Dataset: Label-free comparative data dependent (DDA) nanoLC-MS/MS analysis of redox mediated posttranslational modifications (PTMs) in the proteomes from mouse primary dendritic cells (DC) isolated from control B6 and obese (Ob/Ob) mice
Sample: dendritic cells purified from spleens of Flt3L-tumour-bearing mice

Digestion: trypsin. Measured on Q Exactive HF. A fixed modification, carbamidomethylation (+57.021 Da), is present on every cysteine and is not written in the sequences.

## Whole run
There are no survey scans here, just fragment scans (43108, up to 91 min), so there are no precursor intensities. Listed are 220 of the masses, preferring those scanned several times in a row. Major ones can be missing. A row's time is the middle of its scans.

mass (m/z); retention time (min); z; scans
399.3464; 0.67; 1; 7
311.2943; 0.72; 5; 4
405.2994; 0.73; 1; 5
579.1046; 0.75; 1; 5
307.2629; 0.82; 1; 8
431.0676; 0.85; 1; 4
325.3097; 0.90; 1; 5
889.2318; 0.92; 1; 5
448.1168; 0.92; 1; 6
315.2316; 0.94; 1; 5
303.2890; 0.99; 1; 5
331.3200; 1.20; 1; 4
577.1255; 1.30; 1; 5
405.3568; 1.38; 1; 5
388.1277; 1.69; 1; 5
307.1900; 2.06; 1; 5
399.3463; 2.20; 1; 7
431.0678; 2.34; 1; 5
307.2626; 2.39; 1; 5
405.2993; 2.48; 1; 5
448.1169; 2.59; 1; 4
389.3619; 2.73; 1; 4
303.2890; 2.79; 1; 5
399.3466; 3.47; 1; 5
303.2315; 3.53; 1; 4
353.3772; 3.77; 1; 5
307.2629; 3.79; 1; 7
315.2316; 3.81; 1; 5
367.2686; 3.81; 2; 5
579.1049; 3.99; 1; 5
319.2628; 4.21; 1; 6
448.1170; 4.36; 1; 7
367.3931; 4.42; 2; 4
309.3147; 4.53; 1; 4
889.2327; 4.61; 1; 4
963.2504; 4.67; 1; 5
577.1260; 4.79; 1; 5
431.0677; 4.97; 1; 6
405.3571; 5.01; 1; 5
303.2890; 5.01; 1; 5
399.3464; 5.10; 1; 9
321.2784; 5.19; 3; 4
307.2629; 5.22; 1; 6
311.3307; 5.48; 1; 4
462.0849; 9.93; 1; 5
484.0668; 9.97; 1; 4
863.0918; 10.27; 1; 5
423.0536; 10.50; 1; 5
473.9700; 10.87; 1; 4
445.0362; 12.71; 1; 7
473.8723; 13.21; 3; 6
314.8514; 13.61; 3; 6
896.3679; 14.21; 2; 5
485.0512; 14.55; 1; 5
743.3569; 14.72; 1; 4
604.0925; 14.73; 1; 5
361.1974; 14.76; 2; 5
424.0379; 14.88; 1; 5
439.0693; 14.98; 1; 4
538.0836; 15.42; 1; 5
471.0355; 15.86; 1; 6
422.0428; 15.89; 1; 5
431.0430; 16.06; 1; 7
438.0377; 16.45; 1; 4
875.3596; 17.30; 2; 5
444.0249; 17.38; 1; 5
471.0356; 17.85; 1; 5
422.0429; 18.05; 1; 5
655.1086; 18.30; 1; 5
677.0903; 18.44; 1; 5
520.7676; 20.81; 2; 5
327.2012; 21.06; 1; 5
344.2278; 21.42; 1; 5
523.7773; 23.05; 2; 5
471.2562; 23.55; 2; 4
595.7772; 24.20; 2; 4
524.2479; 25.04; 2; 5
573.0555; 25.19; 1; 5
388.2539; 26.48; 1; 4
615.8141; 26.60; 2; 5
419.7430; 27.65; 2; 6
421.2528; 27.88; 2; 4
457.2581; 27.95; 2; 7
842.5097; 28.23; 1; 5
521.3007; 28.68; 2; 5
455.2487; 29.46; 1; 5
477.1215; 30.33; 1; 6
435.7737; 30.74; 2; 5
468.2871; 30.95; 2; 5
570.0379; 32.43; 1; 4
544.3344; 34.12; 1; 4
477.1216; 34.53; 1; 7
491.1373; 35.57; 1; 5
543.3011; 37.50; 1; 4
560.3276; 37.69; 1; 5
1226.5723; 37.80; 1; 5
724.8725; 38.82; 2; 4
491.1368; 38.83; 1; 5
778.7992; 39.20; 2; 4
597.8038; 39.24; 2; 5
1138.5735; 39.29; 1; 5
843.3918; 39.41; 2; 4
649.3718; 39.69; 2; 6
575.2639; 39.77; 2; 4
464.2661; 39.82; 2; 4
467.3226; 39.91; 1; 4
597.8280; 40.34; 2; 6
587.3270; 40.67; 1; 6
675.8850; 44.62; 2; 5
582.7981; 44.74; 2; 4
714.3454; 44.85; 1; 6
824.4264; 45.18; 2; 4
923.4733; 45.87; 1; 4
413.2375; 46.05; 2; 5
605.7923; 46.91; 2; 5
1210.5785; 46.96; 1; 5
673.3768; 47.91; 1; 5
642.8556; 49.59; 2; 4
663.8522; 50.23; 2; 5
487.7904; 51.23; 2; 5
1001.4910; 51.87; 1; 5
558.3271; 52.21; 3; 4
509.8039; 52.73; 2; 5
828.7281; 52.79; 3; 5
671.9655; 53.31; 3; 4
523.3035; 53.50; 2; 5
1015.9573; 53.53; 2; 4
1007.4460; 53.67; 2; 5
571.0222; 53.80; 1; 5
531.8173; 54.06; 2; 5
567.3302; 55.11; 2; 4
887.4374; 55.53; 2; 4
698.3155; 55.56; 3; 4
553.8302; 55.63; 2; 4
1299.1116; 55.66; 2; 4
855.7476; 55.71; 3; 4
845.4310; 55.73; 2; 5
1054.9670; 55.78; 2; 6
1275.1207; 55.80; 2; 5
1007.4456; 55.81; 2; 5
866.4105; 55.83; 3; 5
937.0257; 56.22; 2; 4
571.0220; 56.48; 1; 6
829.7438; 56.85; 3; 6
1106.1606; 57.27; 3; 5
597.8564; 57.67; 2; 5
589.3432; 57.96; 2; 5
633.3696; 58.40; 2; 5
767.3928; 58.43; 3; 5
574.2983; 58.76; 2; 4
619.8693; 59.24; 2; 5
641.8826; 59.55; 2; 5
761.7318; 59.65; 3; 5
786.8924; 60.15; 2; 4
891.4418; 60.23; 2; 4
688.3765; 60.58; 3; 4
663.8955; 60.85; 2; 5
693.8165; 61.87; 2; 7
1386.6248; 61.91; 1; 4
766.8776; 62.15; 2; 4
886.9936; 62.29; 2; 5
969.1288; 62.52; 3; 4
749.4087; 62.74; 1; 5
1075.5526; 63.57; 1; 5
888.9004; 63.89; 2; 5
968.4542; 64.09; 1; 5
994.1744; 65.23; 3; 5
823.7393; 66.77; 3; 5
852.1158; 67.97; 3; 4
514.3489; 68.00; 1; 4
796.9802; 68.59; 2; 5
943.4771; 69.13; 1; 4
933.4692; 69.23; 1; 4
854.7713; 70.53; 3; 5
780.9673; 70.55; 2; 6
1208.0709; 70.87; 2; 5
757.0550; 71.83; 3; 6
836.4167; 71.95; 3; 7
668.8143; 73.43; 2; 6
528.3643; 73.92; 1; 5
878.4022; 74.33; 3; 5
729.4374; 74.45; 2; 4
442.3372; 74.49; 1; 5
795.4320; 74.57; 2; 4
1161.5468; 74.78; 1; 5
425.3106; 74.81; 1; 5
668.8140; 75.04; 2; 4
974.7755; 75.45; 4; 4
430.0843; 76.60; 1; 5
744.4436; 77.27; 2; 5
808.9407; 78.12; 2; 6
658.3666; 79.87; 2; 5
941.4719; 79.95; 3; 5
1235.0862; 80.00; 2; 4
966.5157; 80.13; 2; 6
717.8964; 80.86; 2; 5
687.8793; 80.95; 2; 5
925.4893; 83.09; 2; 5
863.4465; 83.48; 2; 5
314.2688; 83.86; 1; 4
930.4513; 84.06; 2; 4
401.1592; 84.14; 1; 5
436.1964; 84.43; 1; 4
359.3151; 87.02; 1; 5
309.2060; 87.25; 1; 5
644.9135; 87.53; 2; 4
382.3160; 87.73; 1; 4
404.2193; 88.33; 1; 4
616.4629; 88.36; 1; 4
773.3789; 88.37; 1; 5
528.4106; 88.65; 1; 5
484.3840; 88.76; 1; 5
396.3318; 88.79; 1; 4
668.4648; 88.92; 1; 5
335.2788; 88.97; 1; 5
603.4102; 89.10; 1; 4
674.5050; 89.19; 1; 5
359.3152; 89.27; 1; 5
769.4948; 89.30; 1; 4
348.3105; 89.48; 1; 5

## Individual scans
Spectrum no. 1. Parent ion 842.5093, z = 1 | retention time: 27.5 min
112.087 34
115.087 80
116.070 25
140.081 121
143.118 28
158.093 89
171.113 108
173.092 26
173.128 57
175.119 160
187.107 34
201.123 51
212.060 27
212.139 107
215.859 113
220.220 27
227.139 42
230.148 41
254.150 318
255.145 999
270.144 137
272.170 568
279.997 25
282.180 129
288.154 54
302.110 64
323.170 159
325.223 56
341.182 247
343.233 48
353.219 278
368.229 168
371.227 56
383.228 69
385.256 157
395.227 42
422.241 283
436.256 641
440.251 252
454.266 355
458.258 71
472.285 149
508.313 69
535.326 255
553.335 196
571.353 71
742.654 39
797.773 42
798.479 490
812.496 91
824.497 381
Annotation:
y1	175.119
y2	272.170
y3	385.256
y4	472.285
b2	171.113
b4	371.227
b5	458.258
b6	571.353
b4-H2O	353.219
b5-H2O	440.251
b6-H2O	553.335
a2	143.118
a4	343.233
parent-H2O	824.497
int TVS-H2O	270.144
int TVS	288.154
imm(R-NH3)	112.087
Possible sequences:
1. VATVSLPR 99%

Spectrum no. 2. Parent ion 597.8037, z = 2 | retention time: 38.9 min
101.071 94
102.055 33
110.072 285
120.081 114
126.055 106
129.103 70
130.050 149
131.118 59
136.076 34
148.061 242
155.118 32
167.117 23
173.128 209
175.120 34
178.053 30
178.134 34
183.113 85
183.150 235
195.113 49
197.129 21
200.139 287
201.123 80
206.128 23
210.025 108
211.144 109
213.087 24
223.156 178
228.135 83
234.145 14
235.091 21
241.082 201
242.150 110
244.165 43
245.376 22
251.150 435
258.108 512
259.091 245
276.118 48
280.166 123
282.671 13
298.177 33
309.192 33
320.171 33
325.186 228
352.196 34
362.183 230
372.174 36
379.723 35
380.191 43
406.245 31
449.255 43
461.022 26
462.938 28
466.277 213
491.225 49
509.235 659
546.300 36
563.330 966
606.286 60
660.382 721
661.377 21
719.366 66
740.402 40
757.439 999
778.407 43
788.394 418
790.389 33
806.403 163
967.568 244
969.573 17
Annotation:
y1	148.061
y2	276.118
b2	251.150
b3	380.191
b4	509.235
b5	606.286
b6	719.366
b7	806.403
y1-H2O	130.050
y2-H2O	258.108
y2-NH3	259.091
y3-NH3	372.174
b3-H2O	362.183
b4-H2O	491.225
b7-H2O	788.394
a2	223.156
a3	352.196
a7	778.407
int PLS-H2O	280.166
int PLS	298.177
imm(Q)	101.071
imm(E)	102.055
imm(H)	110.072
Possible sequences:
1. HLEEPLSLQE 99%

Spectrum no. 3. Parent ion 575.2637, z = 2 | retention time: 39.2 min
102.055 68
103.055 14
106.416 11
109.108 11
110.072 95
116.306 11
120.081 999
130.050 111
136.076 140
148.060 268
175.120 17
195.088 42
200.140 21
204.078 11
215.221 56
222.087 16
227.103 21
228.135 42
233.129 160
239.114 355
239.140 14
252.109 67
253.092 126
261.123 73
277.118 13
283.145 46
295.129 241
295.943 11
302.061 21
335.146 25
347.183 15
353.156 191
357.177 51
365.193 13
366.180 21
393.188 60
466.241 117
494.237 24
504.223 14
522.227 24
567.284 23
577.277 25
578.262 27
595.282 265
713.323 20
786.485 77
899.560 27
Annotation:
y1	148.060
y2	295.129
b2	239.114
b3	353.156
b4	466.241
b5	595.282
y1-H2O	130.050
y2-H2O	277.118
b3-H2O	335.146
b5-H2O	577.277
b5-NH3	578.262
int NL-CO	200.140
int EP	227.103
int NL	228.135
int PY-CO	233.129
int HN	252.109
int PY	261.123
int NLE	357.177
int HNL	365.193
int HNLE	494.237
imm(E)	102.055
imm(H)	110.072
imm(F)	120.081
imm(Y)	136.076
Possible sequences:
1. THNLEPYFE 99%

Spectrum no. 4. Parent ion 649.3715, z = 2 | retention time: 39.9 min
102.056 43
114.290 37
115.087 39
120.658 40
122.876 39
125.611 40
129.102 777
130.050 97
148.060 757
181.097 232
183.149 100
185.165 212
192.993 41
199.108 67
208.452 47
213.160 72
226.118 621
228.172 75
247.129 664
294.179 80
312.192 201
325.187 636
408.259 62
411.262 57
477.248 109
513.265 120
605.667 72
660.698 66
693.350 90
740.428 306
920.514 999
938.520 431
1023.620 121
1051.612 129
Annotation:
y1	148.060
y2	247.129
b2	228.172
b7	740.428
b9	938.520
b10	1051.612
y1-H2O	130.050
b9-H2O	920.514
a10	1023.620
int TP-H2O	181.097
int LV-CO	185.165
int TP	199.108
int LV	213.160
int PQ	226.118
int PTL-H2O	294.179
int PTL	312.192
int VPQ	325.187
int PTLV	411.262
int PQVST	513.265
imm(E)	102.056
Possible sequences:
1. KVPQVSTPTLVE 90%

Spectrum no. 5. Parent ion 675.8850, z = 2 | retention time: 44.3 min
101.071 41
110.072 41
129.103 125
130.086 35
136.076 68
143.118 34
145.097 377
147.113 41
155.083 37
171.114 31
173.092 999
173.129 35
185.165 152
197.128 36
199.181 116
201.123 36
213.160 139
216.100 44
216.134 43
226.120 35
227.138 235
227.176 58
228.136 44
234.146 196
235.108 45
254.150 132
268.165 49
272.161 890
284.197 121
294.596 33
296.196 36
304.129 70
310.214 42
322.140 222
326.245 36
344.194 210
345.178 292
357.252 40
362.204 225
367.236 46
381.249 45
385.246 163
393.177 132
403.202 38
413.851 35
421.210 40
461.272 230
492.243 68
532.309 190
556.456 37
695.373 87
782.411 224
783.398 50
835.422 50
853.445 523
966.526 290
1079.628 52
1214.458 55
Annotation:
y1	147.113
y2	234.146
y3	362.204
y4	461.272
y5	532.309
y6	695.373
y7	782.411
y8	853.445
y9	966.526
b2	173.092
b3	272.161
b4	385.246
y1-H2O	129.103
y1-NH3	130.086
y2-H2O	216.134
y3-H2O	344.194
y3-NH3	345.178
y8-H2O	835.422
b2-H2O	155.083
b3-H2O	254.150
b4-H2O	367.236
a2	145.097
a4	357.252
int AV-CO	143.118
int AV	171.114
int VL-CO	185.165
int LL-CO	199.181
int VL	213.160
int QS	216.100
int LL	227.176
int VQ	228.136
int YA	235.108
int AVL	284.197
int ASY-H2O	304.129
int ASY	322.140
int VLL	326.245
int ASYA	393.177
int SYAV	421.210
imm(Q)	101.071
imm(Y)	136.076
Possible sequences:
1. TAVLLASYAVQSK 99%

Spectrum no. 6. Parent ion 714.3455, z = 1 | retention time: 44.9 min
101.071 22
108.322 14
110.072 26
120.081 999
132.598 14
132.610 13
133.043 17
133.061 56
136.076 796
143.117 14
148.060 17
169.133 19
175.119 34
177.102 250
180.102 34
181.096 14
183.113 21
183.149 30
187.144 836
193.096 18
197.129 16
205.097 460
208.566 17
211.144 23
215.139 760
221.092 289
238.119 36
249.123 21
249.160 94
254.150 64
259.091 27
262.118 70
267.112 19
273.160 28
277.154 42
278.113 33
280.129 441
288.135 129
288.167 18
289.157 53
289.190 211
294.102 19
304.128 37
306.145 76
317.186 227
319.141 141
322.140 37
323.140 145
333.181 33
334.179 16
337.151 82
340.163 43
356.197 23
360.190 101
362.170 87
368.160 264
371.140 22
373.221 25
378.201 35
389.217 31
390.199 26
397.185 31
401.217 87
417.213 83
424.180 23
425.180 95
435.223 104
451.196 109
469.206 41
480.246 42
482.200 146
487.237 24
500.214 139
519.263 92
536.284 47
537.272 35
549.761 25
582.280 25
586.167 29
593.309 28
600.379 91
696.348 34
Annotation:
y2	133.061
y3	280.129
y4	337.151
y5	500.214
b2	215.139
b3	378.201
b4	435.223
y3-H2O	262.118
y4-H2O	319.141
b4-H2O	417.213
a2	187.144
int GF-CO	177.102
int YG-CO	193.096
int GF	205.097
int YG	221.092
int LY-CO	249.160
int LY	277.154
int LYG	334.179
int YGF	368.160
int YGFG	425.180
imm(F)	120.081
imm(Y)	136.076
Possible sequences:
1. TLYGFGG 98%

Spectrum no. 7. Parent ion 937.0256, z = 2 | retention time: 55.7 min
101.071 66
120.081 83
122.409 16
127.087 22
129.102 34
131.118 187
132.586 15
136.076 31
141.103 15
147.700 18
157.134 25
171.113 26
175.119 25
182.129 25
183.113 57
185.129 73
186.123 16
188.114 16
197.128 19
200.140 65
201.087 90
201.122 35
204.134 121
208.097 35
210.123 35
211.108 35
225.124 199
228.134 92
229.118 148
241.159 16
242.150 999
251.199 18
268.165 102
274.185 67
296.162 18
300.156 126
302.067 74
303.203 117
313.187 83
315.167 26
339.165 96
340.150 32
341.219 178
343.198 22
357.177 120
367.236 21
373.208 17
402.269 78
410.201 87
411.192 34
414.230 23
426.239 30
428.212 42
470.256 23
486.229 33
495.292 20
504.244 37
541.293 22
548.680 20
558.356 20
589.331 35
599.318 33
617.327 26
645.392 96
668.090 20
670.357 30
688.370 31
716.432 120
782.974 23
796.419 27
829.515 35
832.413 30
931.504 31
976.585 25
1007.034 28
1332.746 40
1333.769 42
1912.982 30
Annotation:
y2	204.134
y3	303.203
y4	402.269
y6	558.356
y7	645.392
y8	716.432
y9	829.515
y10	976.585
y14	1332.746
b2	242.150
b3	341.219
b4	470.256
b5	541.293
b8	796.419
y1-H2O	129.102
y2-H2O	186.123
b2-NH3	225.124
int IA-CO	157.134
int IA	185.129
int QV-CO	200.140
int EA	201.087
int VE-CO	201.122
int VE-H2O	211.108
int QV	228.134
int VE	229.118
int VEA	300.156
int ASGV	315.167
int QVE-H2O	339.165
int SGVV	343.198
int QVE	357.177
int QVEA	428.212
int PTGTF	504.244
int PTGTFI	617.327
imm(Q)	101.071
imm(F)	120.081
Possible sequences:
1. IQVEAPTGTFIASGVVVGK 99%

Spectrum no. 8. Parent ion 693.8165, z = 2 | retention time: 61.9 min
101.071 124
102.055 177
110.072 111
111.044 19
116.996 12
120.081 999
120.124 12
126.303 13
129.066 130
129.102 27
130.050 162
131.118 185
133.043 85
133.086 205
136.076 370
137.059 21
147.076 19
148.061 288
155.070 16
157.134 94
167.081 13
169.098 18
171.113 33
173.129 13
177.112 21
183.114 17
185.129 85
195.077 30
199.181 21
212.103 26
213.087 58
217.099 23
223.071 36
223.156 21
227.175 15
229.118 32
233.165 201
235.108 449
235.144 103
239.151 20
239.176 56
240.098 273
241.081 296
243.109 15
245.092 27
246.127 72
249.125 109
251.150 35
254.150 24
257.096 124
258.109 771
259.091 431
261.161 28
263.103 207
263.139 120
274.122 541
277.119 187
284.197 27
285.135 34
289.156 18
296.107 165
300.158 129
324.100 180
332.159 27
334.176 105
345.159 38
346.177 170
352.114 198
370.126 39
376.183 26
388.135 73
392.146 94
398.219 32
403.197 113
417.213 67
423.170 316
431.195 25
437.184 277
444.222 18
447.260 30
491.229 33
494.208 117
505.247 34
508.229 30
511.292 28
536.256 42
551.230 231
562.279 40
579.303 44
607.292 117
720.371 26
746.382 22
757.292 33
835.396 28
Annotation:
y1	148.061
b2	274.122
b3	437.184
b4	536.256
b5	607.292
b6	720.371
b7	835.396
y1-H2O	130.050
y2-H2O	258.109
y2-NH3	259.091
y3-NH3	388.135
a2	246.127
int VAL	284.197
int ALD	300.158
int YVA	334.176
int DFE	392.146
int CYV	423.170
int YVAL	447.260
int CYVA	494.208
imm(Q)	101.071
imm(E)	102.055
imm(F)	120.081
imm(C(cam))	133.043
imm(Y)	136.076
Possible sequences:
1. LCYVALDFEQE 99%

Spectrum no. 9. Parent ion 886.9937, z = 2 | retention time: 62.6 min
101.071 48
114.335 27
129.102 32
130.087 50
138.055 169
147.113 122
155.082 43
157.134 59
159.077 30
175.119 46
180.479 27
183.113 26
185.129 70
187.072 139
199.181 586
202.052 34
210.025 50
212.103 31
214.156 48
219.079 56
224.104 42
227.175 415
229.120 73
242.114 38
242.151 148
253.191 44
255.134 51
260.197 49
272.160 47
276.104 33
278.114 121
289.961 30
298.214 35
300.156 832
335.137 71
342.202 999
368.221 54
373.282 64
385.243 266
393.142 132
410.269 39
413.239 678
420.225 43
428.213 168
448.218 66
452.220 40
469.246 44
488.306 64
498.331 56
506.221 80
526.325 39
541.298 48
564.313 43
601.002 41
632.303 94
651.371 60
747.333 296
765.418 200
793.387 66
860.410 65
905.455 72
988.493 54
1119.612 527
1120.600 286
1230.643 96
Annotation:
y1	147.113
y2	260.197
y3	373.282
y4	488.306
y5	651.371
y6	765.418
y10	1119.612
b2	227.175
b3	342.202
b4	413.239
b5	526.325
y1-H2O	129.102
y1-NH3	130.087
y11-NH3	1230.643
a2	199.181
a4	385.243
a5	498.331
int PG	155.082
int AI-CO	157.134
int DA-CO	159.077
int AI	185.129
int DA	187.072
int IQ-CO	214.156
int PGS-H2O	224.104
int ID	229.120
int PGS	242.114
int IQ	242.151
int NY	278.114
int IDA	300.156
int NYD	393.142
int DAIQ	428.213
int INYD	506.221
int PGSINY	632.303
imm(Q)	101.071
Possible sequences:
1. LIDAIQPGSINYDLLK 99%

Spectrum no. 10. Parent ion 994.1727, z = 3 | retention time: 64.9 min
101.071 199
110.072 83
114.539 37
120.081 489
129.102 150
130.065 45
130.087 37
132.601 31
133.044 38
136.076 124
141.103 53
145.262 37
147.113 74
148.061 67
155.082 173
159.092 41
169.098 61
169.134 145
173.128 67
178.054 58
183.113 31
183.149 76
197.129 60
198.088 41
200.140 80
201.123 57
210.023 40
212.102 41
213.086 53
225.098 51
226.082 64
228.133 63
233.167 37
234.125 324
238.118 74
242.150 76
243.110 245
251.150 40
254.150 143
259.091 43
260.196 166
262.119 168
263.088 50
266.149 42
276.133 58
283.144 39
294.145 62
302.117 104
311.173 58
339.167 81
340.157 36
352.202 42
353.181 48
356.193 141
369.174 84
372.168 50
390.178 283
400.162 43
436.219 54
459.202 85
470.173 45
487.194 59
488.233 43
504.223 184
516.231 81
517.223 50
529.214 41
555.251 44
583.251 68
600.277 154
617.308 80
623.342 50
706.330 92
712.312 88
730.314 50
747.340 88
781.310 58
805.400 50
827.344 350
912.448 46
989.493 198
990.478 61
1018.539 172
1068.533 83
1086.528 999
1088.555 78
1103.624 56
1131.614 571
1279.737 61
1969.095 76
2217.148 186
Annotation:
y1	147.113
y2	260.196
y6	706.330
y7	805.400
y9	989.493
y10	1086.528
y21	2217.148
b2	262.119
b3	390.178
b4	504.223
b5	617.308
b20²⁺	1088.555
y1-H2O	129.102
y1-NH3	130.087
y10-H2O	1068.533
b3-H2O	372.168
b4-NH3	487.194
b5-NH3	600.277
b6-NH3	747.340
a2	234.125
int LS-CO	173.128
int LS-H2O	183.113
int NI-CO	200.140
int LS	201.123
int NI	228.133
int QN	243.110
int LH	251.150
int FQ	276.133
int PPSA	353.181
int QNI	356.193
imm(Q)	101.071
imm(H)	110.072
imm(F)	120.081
Possible sequences:
1. NFQNIFPPSATLHLSNIPPSVSEDDLK 90%

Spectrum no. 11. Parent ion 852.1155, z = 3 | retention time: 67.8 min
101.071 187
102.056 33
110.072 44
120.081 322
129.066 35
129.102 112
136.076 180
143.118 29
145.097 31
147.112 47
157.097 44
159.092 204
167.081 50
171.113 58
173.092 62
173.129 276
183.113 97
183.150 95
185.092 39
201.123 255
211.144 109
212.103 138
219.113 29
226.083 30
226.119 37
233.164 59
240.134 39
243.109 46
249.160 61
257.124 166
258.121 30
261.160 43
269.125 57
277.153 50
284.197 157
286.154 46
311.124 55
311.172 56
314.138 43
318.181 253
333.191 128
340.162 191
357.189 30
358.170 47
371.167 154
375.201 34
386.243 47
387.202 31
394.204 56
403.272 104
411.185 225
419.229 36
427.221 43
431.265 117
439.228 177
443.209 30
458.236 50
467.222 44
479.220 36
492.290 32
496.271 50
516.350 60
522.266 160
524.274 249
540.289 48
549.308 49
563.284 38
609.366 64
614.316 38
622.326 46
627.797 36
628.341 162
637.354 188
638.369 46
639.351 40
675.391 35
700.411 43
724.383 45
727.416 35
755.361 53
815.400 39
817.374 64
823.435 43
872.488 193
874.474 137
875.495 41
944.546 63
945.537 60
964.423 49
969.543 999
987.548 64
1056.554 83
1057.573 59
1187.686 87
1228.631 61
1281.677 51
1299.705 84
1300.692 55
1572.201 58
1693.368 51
Annotation:
y1	147.112
y2	333.191
y7	872.488
y8	969.543
y9	1056.554
b2	129.066
b3	257.124
b4	358.170
y1-H2O	129.102
b4-H2O	340.162
b5-H2O	439.228
b7-H2O	639.351
a2	101.071
int NAG	243.109
int VWA	357.189
int TVW	387.202
int PPTD	411.185
int PTDL	427.221
int TVWA	458.236
int PPTDL	524.274
int PPTDLI	637.354
imm(W)	159.092
Possible sequences:
1. AGQTVTVWAANAGVTASPPTDLIWK 90%

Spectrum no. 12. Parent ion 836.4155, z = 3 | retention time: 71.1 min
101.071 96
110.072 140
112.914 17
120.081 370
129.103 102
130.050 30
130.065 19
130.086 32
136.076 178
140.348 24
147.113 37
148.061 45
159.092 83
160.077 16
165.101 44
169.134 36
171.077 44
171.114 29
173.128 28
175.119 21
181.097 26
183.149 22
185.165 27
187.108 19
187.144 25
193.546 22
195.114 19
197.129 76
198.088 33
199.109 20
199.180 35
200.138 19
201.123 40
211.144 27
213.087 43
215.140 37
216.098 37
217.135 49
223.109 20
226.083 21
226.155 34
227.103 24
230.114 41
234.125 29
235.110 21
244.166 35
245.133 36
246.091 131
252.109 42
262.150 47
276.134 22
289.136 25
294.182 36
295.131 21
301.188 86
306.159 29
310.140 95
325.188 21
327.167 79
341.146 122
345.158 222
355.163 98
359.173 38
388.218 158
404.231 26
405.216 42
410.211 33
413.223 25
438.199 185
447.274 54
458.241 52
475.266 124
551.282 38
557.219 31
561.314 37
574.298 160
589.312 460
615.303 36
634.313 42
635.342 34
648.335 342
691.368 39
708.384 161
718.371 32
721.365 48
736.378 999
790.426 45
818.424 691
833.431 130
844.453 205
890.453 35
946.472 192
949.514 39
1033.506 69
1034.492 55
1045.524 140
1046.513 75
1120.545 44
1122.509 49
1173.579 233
Annotation:
y1	147.113
y2	244.166
y3	301.188
y4	388.218
y5	574.298
y6	721.365
y7	818.424
y9	946.472
y10	1033.506
y11	1120.545
b4	475.266
b5	589.312
b6	736.378
b7	833.431
b9	1045.524
b10	1173.579
y1-H2O	129.103
y1-NH3	130.086
y2-H2O	226.155
b4-NH3	458.241
b6-H2O	718.371
a2	197.129
a4	447.274
a5	561.314
a6	708.384
int LT-CO	187.144
int PP	195.114
int SGA-H2O	198.088
int PD	213.087
int LT	215.140
int SGA	216.098
int HN	252.109
int PPD	310.140
int PDQ	341.146
int NFP	359.173
int PPDQ	438.199
int PPDQL	551.282
imm(Q)	101.071
imm(H)	110.072
imm(F)	120.081
imm(W)	159.092
Possible sequences:
1. (-17.03)-QLLHNFPPDQLTSSGAPFWSGPK 99%

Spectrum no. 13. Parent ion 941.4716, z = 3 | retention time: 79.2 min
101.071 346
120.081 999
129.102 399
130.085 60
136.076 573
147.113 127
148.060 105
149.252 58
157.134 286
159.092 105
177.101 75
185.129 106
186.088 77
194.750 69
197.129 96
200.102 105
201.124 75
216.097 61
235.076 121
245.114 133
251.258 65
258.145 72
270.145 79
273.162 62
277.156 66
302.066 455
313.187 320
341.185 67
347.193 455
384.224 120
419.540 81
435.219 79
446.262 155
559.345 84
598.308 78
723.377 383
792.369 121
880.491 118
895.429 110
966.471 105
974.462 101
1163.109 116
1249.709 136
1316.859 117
Annotation:
y1	147.113
y3	347.193
y4	446.262
y5	559.345
b2	185.129
b3	313.187
b4	384.224
b10	974.462
y1-H2O	129.102
y1-NH3	130.085
y2-H2O	258.145
a2	157.134
int GQ	186.088
int QA	200.102
int IS	201.124
int SM(+15.99)	235.076
int YL	277.156
imm(Q)	101.071
imm(F)	120.081
imm(Y)	136.076
Possible sequences:
1. ALQAGADISM(+15.99)IGQFGVGFYSAYLVAEK 90%

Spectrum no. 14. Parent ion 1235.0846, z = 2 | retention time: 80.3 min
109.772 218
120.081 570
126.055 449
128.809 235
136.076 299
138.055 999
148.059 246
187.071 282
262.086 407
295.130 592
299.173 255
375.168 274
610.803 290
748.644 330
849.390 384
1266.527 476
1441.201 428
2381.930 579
Annotation:
y1	148.059
y2	295.130
b2	262.086
b3	375.168
b8	849.390
b12	1266.527
int AD	187.071
int VAAG	299.173
imm(F)	120.081
Possible sequences:
1. NM(+15.99)ITGTSQADCAVLIVAAGVGEFE 90%

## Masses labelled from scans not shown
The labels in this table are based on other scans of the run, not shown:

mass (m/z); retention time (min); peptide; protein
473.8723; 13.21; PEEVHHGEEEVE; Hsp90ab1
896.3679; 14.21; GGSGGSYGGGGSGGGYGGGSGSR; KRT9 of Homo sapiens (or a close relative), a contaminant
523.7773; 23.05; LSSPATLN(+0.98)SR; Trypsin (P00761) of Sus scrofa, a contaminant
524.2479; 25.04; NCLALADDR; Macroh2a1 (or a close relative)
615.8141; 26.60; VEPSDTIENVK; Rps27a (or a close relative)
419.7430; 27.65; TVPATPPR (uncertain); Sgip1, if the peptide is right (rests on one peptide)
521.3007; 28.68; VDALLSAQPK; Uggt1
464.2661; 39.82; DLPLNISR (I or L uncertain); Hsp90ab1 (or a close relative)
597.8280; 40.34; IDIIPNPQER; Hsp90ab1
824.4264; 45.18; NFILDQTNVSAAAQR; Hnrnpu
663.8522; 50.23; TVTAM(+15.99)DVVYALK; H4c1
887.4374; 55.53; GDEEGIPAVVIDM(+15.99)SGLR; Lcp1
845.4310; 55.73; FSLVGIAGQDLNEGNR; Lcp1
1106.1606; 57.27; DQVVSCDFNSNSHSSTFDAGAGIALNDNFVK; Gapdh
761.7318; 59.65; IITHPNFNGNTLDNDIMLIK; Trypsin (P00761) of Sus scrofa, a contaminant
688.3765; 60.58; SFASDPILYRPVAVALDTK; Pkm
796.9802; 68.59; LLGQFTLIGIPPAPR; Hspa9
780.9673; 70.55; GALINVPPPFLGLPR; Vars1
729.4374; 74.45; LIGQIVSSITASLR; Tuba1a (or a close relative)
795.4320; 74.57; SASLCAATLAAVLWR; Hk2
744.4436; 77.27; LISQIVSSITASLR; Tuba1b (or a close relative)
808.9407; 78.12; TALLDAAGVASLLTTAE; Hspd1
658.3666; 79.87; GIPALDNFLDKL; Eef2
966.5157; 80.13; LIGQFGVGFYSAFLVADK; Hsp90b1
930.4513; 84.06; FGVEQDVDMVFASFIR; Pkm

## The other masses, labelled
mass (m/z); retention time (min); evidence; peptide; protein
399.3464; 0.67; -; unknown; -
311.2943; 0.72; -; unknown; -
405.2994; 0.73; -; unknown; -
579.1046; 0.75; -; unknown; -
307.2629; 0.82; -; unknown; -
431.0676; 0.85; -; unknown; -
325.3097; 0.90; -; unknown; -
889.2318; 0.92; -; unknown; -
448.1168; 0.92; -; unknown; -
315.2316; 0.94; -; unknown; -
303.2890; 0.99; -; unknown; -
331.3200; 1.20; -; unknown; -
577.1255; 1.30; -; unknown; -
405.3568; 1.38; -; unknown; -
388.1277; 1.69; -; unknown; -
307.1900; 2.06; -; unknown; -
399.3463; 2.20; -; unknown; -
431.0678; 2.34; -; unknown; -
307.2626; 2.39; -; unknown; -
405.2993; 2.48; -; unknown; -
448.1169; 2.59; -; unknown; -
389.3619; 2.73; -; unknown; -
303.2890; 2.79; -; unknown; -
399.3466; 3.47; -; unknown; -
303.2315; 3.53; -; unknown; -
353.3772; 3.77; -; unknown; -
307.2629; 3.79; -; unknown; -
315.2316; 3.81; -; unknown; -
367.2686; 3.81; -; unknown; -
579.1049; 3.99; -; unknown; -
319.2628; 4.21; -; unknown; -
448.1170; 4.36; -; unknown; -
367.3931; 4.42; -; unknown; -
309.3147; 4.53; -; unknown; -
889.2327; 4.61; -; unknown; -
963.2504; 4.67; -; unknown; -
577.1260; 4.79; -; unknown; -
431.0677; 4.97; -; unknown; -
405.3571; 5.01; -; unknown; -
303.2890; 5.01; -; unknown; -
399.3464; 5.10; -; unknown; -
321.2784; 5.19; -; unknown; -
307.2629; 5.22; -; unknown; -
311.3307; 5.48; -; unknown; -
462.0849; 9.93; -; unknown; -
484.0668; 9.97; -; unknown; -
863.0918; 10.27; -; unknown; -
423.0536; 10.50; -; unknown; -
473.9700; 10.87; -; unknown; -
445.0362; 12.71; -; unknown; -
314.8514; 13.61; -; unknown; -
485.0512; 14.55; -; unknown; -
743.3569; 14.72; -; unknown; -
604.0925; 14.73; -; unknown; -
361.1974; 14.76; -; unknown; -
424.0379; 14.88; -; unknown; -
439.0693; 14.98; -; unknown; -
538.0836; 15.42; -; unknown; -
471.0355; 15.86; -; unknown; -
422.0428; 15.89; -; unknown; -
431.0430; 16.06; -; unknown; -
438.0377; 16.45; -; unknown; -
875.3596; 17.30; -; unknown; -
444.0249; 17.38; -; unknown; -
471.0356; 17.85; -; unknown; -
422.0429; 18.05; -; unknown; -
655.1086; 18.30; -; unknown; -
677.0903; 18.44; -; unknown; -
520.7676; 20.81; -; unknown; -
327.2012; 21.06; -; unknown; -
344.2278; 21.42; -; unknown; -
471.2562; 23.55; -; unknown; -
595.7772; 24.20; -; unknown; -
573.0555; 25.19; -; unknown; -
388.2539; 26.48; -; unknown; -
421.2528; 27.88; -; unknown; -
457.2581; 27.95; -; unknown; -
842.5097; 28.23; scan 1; VATVSLPR; Trypsin (P00761) of Sus scrofa, a contaminant
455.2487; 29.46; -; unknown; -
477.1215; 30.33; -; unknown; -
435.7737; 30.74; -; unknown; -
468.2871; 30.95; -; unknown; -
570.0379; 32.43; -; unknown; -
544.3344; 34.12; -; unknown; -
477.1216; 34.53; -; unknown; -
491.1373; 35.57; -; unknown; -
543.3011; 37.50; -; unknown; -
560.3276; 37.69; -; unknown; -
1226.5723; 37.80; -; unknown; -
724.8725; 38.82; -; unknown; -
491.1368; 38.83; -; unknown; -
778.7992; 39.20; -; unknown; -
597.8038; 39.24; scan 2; HLEEPLSLQE; Coro1a
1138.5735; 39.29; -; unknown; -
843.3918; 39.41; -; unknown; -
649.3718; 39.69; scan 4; KVPQVSTPTLVE; ALB of Bos taurus, a contaminant
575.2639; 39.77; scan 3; THNLEPYFE; KRT1 of Homo sapiens (or a close relative), a contaminant
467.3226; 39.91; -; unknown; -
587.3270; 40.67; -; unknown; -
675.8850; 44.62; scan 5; TAVLLASYAVQSK; Msn
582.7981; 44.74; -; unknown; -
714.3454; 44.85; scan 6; TLYGFGG; H4c1
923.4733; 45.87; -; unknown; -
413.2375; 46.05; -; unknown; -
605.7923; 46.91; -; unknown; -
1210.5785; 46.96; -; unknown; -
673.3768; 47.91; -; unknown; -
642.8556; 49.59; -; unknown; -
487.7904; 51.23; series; probably a PEG-type polymer or detergent, in a series with steps of C2H4O; -
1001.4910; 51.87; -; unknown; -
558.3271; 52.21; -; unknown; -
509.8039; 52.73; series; probably a PEG-type polymer or detergent, in a series with steps of C2H4O; -
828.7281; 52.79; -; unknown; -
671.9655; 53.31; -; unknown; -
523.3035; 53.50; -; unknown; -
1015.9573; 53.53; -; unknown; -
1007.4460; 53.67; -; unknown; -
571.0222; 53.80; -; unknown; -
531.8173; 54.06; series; probably a PEG-type polymer or detergent, in a series with steps of C2H4O; -
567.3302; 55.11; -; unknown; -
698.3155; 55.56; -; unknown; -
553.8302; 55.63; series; probably a PEG-type polymer or detergent, in a series with steps of C2H4O; -
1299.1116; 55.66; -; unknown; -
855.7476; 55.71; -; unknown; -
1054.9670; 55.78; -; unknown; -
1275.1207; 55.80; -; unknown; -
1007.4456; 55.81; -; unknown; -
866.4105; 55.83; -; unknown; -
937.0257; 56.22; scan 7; IQVEAPTGTFIASGVVVGK; sspA of Staphylococcus aureus, a contaminant
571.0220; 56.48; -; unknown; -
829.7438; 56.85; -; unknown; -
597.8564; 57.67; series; probably a PEG-type polymer or detergent, in a series with steps of C2H4O; -
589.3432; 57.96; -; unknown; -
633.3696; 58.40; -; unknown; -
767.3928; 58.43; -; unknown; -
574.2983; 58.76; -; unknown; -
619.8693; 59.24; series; probably a PEG-type polymer or detergent, in a series with steps of C2H4O; -
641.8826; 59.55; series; probably a PEG-type polymer or detergent, in a series with steps of C2H4O; -
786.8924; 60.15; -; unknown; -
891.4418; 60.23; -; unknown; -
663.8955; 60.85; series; probably a PEG-type polymer or detergent, in a series with steps of C2H4O; -
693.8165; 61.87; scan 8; LCYVALDFEQE; Actg1 (or a close relative)
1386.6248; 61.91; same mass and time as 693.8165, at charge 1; LCYVALDFEQE; Actg1 (or a close relative)
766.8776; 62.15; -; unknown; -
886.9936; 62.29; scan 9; LIDAIQPGSINYDLLK; Lcp1
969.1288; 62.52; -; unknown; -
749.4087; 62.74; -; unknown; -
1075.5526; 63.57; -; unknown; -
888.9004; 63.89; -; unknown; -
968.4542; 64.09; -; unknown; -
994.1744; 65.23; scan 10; NFQNIFPPSATLHLSNIPPSVSEDDLK; Ptbp1
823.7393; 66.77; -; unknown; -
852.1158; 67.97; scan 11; AGQTVTVWAANAGVTASPPTDLIWK; Lmnb1
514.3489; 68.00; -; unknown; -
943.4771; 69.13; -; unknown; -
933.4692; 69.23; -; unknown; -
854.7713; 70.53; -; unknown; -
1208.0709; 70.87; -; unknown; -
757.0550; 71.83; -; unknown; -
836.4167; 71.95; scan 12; (-17.03)-QLLHNFPPDQLTSSGAPFWSGPK; Uba1
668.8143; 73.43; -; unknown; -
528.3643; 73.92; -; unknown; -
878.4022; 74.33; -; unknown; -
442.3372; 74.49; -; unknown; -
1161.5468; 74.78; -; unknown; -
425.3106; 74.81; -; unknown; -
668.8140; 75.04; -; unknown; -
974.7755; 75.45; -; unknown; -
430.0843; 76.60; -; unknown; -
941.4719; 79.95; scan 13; ALQAGADISM(+15.99)IGQFGVGFYSAYLVAEK; Hsp90ab1 (or a close relative)
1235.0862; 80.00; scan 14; NM(+15.99)ITGTSQADCAVLIVAAGVGEFE; Eef1a1 (or a close relative)
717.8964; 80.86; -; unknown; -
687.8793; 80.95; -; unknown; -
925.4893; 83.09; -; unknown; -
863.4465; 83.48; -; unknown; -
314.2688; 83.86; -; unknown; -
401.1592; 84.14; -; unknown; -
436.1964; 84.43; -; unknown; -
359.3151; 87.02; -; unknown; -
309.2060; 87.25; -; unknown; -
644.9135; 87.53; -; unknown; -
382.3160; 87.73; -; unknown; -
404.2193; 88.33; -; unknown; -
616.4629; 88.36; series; probably a PEG-type polymer or detergent, in a series with steps of C2H4O; -
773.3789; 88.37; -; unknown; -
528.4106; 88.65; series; probably a PEG-type polymer or detergent, in a series with steps of C2H4O; -
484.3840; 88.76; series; probably a PEG-type polymer or detergent, in a series with steps of C2H4O; -
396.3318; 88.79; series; probably a PEG-type polymer or detergent, in a series with steps of C2H4O; -
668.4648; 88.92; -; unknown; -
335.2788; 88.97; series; probably a PEG-type polymer or detergent, in a series with steps of C2H4O; -
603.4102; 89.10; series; probably a PEG-type polymer or detergent, in a series with steps of C2H4O; -
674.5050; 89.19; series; probably a PEG-type polymer or detergent, in a series with steps of C2H4O; -
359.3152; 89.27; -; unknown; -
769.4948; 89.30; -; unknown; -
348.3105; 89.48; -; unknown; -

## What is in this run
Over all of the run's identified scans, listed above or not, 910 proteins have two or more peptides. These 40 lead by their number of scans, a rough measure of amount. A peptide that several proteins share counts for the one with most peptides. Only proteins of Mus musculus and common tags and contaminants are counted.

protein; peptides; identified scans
Myosin-9 (Myh9, Q8VDD5); 82; 133
Actin, cytoplasmic 2 (Actg1, P63260); 42; 133
Plastin-2 (Lcp1, Q61233); 46; 120
Heat shock protein HSP 90-beta (Hsp90ab1, P11499); 43; 101
Ras GTPase-activating-like protein IQGAP1 (Iqgap1, Q9JKF1); 57; 100
Keratin, type II cytoskeletal 1 (KRT1, P04264, Homo sapiens), a common contaminant; 42; 96
Trypsin (P00761, Sus scrofa), a common contaminant; 25; 94
Talin-1 (Tln1, P26039); 60; 92
Clathrin heavy chain 1 (Cltc, Q68FD5); 52; 87
Keratin, type I cytoskeletal 10 (KRT10, P13645, Homo sapiens), a common contaminant; 39; 81
Elongation factor 2 (Eef2, P58252); 44; 80
Heat shock cognate 71 kDa protein (Hspa8, P63017); 32; 77
Glutamyl endopeptidase (sspA, P0C1U8, Staphylococcus aureus), a common contaminant; 20; 75
Transketolase (Tkt, P40142); 29; 72
Ubiquitin-like modifier-activating enzyme 1 (Uba1, Q02053); 37; 66
Annexin A6 (Anxa6, P14824); 36; 62
Pre-mRNA-processing-splicing factor 8 (Prpf8, Q99PV0); 45; 58
UDP-glucose:glycoprotein glucosyltransferase 1 (Uggt1, Q6P5E4); 43; 54
Albumin (ALB, P02769, Bos taurus), a common contaminant; 30; 54
Pyruvate kinase PKM (Pkm, P52480); 24; 51
Receptor-type tyrosine-protein phosphatase C (Ptprc, P06800); 30; 50
Keratin, type I cytoskeletal 9 (KRT9, P35527, Homo sapiens), a common contaminant; 27; 50
Moesin (Msn, P26041); 17; 50
Histone H4 (H4c1, P62806); 11; 49
Filamin-A (Flna, Q8BTM8); 42; 48
Spectrin beta chain, non-erythrocytic 1 (Sptbn1, Q62261); 33; 47
Valine--tRNA ligase (Vars1, Q9Z1Q9); 27; 47
U5 small nuclear ribonucleoprotein 200 kDa helicase (Snrnp200, Q6P4T2); 36; 46
Transitional endoplasmic reticulum ATPase (Vcp, Q01853); 31; 46
Lamin-B1 (Lmnb1, P14733); 25; 45
Heat shock protein HSP 90-alpha (Hsp90aa1, P07901); 20; 45
Alpha-actinin-1 (Actn1, Q7TPR4); 30; 44
Heterogeneous nuclear ribonucleoprotein U (Hnrnpu, Q8VEK3); 21; 44
Coronin-1A (Coro1a, O89053); 20; 44
ATP-dependent RNA helicase A (Dhx9, O70133); 27; 42
60 kDa heat shock protein, mitochondrial (Hspd1, P63038); 21; 42
Dedicator of cytokinesis protein 2 (Dock2, Q8C3J5); 32; 40
Extended synaptotagmin-1 (Esyt1, Q3U7R1); 31; 40
Aconitate hydratase, mitochondrial (Aco2, Q99KI0); 25; 40
DNA topoisomerase 2-beta (Top2b, Q64511); 29; 39